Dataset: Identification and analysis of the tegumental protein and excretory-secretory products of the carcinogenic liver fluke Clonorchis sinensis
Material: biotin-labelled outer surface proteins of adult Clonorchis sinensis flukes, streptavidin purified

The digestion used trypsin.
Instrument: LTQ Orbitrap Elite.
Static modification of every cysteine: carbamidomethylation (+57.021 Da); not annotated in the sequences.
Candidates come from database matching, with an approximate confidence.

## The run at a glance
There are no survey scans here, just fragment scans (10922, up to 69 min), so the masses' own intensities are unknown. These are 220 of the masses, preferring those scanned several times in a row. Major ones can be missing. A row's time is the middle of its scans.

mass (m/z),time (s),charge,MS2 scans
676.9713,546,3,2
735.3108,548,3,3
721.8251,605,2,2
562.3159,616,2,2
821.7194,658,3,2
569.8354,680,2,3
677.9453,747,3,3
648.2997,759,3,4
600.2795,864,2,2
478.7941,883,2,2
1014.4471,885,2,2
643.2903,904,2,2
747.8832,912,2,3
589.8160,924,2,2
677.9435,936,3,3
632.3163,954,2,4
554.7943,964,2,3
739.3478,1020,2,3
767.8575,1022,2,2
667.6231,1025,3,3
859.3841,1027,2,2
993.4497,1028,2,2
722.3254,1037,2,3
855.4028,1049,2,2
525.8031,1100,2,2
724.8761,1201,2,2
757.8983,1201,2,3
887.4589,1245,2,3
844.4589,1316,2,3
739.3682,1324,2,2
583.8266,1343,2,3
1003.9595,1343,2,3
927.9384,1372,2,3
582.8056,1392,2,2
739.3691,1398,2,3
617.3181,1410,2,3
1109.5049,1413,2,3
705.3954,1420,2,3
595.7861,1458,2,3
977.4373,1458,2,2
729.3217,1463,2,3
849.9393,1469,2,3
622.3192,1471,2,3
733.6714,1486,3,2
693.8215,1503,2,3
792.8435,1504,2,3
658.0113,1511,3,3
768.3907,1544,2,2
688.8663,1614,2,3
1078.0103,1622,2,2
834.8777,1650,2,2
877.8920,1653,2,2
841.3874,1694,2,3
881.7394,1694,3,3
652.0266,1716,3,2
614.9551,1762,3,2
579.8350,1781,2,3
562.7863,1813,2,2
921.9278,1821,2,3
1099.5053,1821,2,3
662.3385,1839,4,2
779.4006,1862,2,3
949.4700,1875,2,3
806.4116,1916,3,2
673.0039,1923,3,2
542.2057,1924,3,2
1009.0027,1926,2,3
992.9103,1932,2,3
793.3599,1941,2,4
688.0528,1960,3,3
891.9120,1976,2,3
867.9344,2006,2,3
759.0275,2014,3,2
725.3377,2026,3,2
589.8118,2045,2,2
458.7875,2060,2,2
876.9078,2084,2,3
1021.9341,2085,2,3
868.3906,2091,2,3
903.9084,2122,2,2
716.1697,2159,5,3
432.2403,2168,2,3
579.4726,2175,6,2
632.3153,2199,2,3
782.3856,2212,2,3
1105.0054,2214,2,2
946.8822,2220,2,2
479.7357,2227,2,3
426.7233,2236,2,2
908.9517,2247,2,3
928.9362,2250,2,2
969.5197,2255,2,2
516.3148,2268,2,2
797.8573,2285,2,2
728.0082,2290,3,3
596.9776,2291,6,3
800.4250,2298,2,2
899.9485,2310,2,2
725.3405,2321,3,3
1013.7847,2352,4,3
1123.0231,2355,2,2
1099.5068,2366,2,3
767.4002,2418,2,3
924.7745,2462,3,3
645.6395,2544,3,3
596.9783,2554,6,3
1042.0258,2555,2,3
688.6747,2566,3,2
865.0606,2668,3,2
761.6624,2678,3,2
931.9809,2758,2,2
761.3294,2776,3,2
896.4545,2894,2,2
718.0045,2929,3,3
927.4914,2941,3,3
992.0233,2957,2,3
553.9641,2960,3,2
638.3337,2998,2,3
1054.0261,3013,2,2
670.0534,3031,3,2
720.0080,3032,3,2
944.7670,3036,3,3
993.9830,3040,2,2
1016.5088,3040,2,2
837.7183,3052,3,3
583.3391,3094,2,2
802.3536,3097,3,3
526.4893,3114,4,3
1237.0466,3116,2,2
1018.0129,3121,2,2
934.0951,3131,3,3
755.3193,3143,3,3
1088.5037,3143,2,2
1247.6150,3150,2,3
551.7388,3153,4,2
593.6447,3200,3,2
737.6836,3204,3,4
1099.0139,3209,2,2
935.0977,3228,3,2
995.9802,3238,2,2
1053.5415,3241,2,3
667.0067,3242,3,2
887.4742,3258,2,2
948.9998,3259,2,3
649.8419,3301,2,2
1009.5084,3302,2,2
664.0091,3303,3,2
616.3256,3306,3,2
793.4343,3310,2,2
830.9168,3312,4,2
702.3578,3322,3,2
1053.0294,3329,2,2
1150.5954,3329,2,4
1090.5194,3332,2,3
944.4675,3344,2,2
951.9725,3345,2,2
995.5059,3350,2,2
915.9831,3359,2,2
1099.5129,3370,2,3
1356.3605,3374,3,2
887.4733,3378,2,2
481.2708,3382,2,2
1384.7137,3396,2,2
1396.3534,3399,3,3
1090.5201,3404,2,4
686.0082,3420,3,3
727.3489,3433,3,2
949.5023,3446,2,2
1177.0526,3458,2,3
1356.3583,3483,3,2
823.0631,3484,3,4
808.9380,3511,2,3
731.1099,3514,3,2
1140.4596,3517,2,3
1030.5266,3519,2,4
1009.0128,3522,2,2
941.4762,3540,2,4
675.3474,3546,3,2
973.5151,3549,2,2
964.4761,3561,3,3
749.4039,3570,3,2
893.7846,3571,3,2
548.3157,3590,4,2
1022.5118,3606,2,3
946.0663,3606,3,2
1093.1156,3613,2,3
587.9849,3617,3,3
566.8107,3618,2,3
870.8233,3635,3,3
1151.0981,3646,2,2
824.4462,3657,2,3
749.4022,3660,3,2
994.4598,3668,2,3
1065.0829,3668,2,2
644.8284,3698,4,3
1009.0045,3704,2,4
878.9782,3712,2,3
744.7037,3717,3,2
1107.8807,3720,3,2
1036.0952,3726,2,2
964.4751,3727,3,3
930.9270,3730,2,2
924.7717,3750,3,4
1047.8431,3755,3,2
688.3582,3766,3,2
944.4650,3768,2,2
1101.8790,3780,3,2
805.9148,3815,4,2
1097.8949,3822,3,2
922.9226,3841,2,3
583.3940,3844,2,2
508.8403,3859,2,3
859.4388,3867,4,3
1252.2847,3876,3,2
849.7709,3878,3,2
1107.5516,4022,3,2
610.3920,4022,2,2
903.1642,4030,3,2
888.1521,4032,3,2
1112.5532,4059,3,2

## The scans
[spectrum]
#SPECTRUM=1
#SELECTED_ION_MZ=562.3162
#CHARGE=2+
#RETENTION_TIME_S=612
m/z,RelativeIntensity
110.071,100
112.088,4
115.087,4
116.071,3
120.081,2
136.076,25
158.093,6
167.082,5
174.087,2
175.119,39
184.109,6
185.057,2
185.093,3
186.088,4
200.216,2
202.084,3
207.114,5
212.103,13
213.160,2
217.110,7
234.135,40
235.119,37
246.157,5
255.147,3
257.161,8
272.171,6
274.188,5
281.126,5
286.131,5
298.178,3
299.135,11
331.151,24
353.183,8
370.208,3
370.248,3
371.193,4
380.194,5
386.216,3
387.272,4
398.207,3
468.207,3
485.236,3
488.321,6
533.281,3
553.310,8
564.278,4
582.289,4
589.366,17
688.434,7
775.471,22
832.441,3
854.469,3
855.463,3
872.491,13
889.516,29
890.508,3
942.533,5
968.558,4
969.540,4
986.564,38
Fragment annotation:
110.071  imm. H
112.088  imm. R-17
158.093  y1-17
174.087  NS-28 internal
175.119  y1
184.109  PN-28 internal
202.084  NS internal
212.103  PN internal
213.160  IV internal
217.110  b2-18
235.119  b2
257.161  y2-17
274.188  y2
281.126  PNS-18 internal
299.135  PNS internal
331.151  b3-18
370.248  y3-17
387.272  y3
398.207  PNSV internal
488.321  y4
553.310  p-18^2+
589.366  y5
688.434  y6
775.471  y7
832.441  b8-18
872.491  y8-17
889.516  y8
968.558  y9-18
969.540  y9-17
986.564  y9
Interpretation: HPNSVTTIVR - 0.99

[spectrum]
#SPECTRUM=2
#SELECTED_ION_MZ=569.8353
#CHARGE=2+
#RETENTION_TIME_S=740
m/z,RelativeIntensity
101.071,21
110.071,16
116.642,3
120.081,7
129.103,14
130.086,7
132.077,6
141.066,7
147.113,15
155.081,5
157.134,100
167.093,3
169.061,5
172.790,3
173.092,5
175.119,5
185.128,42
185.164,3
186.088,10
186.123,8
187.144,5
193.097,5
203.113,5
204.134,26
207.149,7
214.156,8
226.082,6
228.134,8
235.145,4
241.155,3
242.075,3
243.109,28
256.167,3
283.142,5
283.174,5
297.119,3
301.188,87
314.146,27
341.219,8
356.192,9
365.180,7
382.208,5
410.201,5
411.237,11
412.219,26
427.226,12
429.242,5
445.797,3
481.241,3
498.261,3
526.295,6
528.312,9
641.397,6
Fragment annotation:
101.071  imm. Q
129.103  y1-18
130.086  y1-17
147.113  y1
155.081  PG internal
157.134  a2
185.128  b2
186.088  AN internal
186.123  y2-18
204.134  y2
228.134  VQ internal
243.109  NQ internal
256.167  b3
283.142  QPG internal
283.174  y3-18
301.188  y3
314.146  ANQ internal
341.219  QIV internal
356.192  NQI internal
382.208  VQPG internal
411.237  y4-18
412.219  y4-17
427.226  IANQ internal
429.242  y4
481.241  b5-17
498.261  b5
528.312  y5
641.397  y6
Interpretation: AIANQIVQPGK - 0.99

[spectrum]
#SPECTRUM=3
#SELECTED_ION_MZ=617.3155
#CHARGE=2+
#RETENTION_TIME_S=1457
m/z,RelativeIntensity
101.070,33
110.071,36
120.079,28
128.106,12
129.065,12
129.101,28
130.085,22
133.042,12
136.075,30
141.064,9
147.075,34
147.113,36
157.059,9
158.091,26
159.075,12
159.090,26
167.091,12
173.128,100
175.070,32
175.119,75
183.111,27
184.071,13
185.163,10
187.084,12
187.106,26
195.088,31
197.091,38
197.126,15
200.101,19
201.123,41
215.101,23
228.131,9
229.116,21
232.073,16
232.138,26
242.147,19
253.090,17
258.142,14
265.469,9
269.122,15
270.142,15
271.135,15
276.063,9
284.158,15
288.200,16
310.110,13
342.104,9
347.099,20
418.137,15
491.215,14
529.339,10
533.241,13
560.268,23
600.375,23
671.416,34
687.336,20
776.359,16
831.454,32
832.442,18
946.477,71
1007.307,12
Fragment annotation:
101.070  imm. Q
133.042  imm. C(cam)
147.075  a2
157.059  b2-18
158.091  y1-17
175.070  b2
175.119  y1
270.142  b3-18
288.200  y2
347.099  DCA internal
418.137  DCAA internal
529.339  y4
600.375  y5
671.416  y6
831.454  y7
946.477  y8
Interpretation: SSLDCAAQILR - 0.99

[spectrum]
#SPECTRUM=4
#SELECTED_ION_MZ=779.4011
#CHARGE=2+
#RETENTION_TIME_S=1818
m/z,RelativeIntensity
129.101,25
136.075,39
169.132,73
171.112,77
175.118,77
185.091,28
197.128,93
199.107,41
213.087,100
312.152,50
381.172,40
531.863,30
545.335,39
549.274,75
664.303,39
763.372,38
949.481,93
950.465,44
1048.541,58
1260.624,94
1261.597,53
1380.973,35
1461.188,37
Fragment annotation:
169.132  a2
171.112  PT-28 internal
175.118  y1
185.091  PD-28 internal
197.128  b2
199.107  PT internal
213.087  PD internal
312.152  PDV internal
549.274  y4
664.303  y5
763.372  y6
1048.541  y9
1260.624  y11
Interpretation: VPTPDVSVVDLTCR - 0.99

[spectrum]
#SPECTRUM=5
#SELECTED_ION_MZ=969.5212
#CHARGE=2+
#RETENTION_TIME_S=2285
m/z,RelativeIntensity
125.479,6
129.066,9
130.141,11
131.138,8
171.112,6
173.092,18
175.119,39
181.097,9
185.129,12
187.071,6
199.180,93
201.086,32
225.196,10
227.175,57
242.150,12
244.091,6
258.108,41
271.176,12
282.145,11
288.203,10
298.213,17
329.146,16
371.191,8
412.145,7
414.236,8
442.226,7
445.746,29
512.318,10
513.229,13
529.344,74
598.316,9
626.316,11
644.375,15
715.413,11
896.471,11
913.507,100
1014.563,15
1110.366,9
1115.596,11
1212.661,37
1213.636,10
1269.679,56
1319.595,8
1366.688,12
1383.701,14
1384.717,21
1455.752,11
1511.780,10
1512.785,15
Fragment annotation:
129.066  GA internal
173.092  TA internal
175.119  y1
185.129  IA internal
187.071  EG internal
199.180  a2
201.086  AE internal
227.175  b2
242.150  QI internal
244.091  DQ internal
258.108  AEG internal
271.176  y2-17
288.203  y2
298.213  b3
329.146  AEGA internal
371.191  IAEG internal
512.318  y4-17
513.229  PTADQ internal
529.344  y4
598.316  y11-17^2+
626.316  PTADQI internal
644.375  y5
715.413  y6
896.471  y8-17
913.507  y8
1014.563  y9
1115.596  y10
1212.661  y11
1269.679  y12
1366.688  y13-17
1383.701  y13
1511.780  y15
1512.785  y15 13C
Interpretation: LIAEGANGPTTPTADQILR - 0.99

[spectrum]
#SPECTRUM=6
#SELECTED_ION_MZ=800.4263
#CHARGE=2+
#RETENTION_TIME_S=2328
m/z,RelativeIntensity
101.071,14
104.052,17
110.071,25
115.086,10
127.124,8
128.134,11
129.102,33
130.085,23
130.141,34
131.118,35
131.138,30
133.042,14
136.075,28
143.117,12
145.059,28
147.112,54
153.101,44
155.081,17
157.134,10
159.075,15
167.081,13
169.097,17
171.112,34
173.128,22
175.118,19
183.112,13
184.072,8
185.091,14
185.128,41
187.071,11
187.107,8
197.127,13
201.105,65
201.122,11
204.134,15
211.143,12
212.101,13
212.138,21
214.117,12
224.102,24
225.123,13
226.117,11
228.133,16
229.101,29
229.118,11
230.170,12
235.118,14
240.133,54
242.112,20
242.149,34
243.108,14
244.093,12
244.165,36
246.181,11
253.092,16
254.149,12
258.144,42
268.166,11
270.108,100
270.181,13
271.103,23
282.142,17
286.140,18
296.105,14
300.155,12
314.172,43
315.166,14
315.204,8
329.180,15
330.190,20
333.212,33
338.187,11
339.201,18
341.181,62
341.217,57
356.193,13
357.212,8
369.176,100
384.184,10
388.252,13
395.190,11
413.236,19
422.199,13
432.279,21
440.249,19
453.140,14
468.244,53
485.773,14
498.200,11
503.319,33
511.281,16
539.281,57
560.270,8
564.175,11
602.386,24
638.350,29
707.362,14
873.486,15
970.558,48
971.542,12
Fragment annotation:
104.052  imm. M
129.102  y1-18
130.085  y1-17
145.059  b2
147.112  y1
240.133  b3-18
246.181  y2
258.144  b3
315.166  b4
315.204  y3-18
333.212  y3
384.184  b5-18
432.279  y4
503.319  y5
602.386  y6
970.558  y10
Interpretation: GSIGSPMPGDVVAVSVK - 0.99

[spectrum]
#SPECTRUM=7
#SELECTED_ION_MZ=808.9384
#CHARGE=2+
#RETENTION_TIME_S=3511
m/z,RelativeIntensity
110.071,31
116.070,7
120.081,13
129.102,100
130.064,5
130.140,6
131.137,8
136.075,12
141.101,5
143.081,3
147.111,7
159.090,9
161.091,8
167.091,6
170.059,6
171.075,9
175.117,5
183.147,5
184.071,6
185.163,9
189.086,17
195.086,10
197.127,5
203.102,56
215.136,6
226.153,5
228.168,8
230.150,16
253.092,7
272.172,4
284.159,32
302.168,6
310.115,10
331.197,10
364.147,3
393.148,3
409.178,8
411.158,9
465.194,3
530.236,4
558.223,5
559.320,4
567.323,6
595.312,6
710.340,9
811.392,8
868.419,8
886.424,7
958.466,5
Fragment annotation:
110.071  imm. H
120.081  imm. F
161.091  a2
171.075  b2-18
189.086  b2
203.102  y2
284.159  b3-18
302.168  b3
310.115  GHD internal
331.197  y3
364.147  DTF internal
409.178  VGHD internal
411.158  GHDT internal
465.194  DTFT internal
567.323  a6
595.312  b6
710.340  b7
811.392  b8
958.466  b9
Interpretation: STLVGHDTFTKVKPS - 0.99

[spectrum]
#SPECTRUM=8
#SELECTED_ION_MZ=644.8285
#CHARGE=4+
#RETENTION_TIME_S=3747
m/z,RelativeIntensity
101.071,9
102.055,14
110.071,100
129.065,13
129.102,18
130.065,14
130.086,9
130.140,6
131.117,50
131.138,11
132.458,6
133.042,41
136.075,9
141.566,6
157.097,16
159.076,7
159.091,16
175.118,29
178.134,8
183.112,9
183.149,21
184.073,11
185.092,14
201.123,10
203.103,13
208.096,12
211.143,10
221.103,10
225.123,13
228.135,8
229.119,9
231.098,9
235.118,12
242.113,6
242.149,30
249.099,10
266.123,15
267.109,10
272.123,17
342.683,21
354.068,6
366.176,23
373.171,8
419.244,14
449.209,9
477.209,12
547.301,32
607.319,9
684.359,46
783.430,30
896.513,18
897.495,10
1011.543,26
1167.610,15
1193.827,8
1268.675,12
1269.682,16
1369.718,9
Fragment annotation:
101.071  imm. Q
102.055  imm. E
110.071  imm. H
129.102  GV-28 internal
133.042  imm. C(cam)
157.097  GV internal
159.076  TG internal
175.118  y1
183.149  PI-28 internal
185.092  TT-18 internal
201.123  VE-28 internal
203.103  TT internal
211.143  PI internal
225.123  b2-17
228.135  QV internal
229.119  VE internal
231.098  TE internal
235.118  HP internal
242.149  b2
249.099  EH-18 internal
266.123  HQ internal
267.109  EH internal
272.123  GVD internal
342.683  y5^2+
366.176  VEH internal
373.171  TGVD internal
419.244  y3
547.301  y4
607.319  b5
684.359  y5
783.430  y6
896.513  y7
1011.543  y8
1268.675  y11
1269.682  y11 13C
1369.718  y12
Interpretation: LQVEHPITECTTGVDIVHQMLR - 0.99

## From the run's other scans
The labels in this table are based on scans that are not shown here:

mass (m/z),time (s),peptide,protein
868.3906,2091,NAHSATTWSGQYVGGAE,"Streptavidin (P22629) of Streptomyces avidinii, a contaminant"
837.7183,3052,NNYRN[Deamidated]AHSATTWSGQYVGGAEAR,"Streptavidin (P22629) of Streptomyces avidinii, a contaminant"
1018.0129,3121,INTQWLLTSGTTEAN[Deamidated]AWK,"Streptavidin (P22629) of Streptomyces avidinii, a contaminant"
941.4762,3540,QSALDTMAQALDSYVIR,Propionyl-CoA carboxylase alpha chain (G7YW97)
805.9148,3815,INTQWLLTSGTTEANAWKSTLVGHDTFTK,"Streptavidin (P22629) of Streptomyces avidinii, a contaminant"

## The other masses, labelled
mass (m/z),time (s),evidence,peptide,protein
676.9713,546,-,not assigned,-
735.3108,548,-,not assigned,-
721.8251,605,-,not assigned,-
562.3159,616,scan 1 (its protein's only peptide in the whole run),HPNSVTTIVR,Fatty acid-binding protein type 3 (A0A8T1MT34) (rests on one peptide)
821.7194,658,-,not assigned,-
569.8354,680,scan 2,AIANQIVQPGK,Fructose-bisphosphate aldolase (A0A8T1MDJ1)
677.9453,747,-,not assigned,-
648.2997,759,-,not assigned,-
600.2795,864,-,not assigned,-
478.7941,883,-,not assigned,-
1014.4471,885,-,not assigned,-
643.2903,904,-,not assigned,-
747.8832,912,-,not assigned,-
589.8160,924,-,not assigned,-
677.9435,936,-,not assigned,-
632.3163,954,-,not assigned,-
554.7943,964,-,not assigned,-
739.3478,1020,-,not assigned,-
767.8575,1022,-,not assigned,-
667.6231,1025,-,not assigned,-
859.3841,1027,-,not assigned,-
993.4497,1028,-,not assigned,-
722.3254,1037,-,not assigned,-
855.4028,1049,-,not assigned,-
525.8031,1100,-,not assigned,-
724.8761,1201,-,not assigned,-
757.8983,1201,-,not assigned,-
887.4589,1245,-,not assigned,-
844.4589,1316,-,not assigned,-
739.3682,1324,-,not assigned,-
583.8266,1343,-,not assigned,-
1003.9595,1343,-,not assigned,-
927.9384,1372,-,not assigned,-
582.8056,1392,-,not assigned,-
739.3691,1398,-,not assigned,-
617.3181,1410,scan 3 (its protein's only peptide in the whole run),SSLDCAAQILR,Solute carrier family 25 (Mitochondrial adenine nucleotide translocator) member 4/5/6/31 (G7YXC3) (rests on one peptide)
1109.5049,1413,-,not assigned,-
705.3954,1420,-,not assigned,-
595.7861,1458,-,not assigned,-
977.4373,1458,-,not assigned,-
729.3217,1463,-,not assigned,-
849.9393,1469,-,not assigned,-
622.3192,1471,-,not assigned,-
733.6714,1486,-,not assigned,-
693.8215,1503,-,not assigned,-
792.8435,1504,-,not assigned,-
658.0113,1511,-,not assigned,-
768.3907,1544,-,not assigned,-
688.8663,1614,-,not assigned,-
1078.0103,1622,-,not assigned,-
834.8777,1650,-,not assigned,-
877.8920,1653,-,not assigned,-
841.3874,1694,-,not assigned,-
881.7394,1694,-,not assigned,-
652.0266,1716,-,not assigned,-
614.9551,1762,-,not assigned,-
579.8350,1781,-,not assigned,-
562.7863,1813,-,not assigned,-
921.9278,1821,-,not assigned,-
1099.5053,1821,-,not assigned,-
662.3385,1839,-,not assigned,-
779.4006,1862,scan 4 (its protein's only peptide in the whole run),VPTPDVSVVDLTCR,Glyceraldehyde-3-phosphate dehydrogenase (A0A8T1MGG4) (rests on one peptide)
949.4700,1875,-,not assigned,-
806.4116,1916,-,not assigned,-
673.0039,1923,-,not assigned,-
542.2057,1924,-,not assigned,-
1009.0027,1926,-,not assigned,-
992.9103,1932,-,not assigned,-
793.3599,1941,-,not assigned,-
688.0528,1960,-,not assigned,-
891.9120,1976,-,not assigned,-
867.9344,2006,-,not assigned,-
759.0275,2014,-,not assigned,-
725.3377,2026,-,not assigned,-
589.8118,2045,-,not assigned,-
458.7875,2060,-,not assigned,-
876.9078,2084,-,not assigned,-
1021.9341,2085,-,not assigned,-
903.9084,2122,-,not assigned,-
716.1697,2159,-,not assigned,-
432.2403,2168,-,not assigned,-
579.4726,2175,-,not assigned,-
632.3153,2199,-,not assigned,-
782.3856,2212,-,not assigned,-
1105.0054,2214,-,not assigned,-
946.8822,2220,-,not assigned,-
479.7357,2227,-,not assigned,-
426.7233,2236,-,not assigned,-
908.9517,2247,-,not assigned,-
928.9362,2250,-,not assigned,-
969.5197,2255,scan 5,LIAEGANGPTTPTADQILR,glutamate dehydrogenase [NAD(P)(+)] (G7YLC0)
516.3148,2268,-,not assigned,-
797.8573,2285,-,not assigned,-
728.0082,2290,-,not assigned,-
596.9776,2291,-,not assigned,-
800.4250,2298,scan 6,GSIGSPMPGDVVAVSVK,Pyruvate carboxylase (A0A8T1LZE6)
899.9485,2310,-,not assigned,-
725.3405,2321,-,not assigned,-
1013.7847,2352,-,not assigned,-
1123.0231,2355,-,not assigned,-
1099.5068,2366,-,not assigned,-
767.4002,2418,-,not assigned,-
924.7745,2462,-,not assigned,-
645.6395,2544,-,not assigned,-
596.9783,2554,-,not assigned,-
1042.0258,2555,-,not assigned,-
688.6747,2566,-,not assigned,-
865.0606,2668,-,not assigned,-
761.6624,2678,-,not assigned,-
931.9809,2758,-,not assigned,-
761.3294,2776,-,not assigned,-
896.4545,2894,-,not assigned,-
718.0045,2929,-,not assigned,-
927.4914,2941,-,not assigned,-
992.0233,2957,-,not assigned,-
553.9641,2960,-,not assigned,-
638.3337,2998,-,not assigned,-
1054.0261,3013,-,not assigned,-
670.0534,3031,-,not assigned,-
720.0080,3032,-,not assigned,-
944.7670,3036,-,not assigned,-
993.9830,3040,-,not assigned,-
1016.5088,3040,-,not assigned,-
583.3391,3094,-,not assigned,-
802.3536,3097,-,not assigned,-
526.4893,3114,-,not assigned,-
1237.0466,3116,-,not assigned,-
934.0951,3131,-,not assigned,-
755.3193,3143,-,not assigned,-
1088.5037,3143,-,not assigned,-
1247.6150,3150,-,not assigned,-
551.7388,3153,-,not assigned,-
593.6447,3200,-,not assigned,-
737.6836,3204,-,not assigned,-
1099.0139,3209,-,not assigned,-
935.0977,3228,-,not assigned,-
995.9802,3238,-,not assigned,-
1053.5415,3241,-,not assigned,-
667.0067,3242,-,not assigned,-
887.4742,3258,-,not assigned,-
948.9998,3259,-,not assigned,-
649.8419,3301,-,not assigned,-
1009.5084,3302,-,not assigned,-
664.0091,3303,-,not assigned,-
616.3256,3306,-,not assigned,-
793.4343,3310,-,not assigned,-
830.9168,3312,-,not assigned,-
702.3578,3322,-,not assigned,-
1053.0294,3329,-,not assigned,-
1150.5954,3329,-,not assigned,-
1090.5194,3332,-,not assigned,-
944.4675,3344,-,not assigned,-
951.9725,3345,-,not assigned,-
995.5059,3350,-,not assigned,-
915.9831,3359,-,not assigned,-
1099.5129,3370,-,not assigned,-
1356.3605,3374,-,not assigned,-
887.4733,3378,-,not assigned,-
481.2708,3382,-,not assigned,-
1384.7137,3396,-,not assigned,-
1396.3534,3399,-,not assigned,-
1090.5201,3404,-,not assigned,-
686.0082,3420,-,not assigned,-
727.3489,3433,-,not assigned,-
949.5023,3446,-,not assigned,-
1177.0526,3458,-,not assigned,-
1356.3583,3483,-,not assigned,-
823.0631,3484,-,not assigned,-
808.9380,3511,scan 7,STLVGHDTFTKVKPS,"Streptavidin (P22629) of Streptomyces avidinii, a contaminant"
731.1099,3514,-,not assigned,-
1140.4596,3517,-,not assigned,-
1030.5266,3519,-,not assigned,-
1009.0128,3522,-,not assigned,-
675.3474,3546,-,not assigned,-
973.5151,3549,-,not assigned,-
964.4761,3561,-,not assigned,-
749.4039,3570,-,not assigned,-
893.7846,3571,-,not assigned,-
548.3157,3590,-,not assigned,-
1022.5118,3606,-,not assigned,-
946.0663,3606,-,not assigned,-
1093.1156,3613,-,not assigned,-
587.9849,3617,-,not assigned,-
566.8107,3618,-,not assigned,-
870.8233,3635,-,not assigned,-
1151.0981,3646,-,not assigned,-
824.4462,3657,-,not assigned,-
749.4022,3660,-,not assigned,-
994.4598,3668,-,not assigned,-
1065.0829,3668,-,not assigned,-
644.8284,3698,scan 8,LQVEHPITECTTGVDIVHQMLR,Propionyl-CoA carboxylase alpha chain (G7YW97)
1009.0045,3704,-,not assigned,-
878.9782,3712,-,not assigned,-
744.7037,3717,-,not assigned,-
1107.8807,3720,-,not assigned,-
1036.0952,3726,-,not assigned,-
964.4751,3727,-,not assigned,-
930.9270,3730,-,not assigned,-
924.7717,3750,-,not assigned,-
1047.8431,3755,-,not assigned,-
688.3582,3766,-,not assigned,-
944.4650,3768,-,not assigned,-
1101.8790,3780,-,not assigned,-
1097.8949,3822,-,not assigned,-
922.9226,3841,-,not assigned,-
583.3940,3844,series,"probably a PEG-type polymer or detergent, one of a series 44.026 Da apart in neutral mass",-
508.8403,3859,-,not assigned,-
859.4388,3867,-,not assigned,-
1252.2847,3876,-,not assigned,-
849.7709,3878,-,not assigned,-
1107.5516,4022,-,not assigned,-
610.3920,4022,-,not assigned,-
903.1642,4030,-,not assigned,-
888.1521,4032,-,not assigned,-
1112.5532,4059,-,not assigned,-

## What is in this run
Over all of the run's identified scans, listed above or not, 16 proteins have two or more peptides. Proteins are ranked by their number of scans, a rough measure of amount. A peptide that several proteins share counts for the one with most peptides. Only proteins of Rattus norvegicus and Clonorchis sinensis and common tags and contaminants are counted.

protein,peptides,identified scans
"Streptavidin (P22629, Streptomyces avidinii), a common contaminant",35,559
"Propionyl-CoA carboxylase alpha chain (CLF_112356, G7YW97)",9,38
"Actin-1 (CSKR_110907, A0A419PSM3)",9,19
"ADP/ATP translocase (CSKR_114088, A0A419PXQ8)",3,9
"Pyruvate carboxylase (CSKR_100146, A0A8T1LZE6)",7,8
"Propionyl-CoA carboxylase beta chain, mitochondrial (CSKR_109497, A0A419PGG0)",2,7
"glutamate dehydrogenase [NAD(P)(+)] (CLF_110991, G7YLC0)",2,5
"ATP synthase subunit beta (CSKR_107118, A0A8T1MTZ3)",3,4
"Prostaglandin-H2 D-isomerase (CLF_113114, H2KVT7)",2,4
"Thioredoxin peroxidase (CLF_110816, H2KUZ0)",2,4
"Succinate dehydrogenase flavoprotein subunit 1 SDH1 (CSKR_112810, A0A8T1MTS0)",3,3
"Ras- protein Rab-27B (CSKR_102463, A0A8T1LWY0)",3,3
"Fructose-bisphosphate aldolase (CSKR_113606, A0A8T1MDJ1)",2,3
"Myoferlin (CSKR_201251, A0A8T1MNR8)",2,2
"Calpain, variant 2 (CSKR_111156, A0A8T1MXU0)",2,2
"Tyrosine 3-monooxygenase/tryptophan 5-monooxygenase activation protein (CLF_100013, H2KNF5)",2,2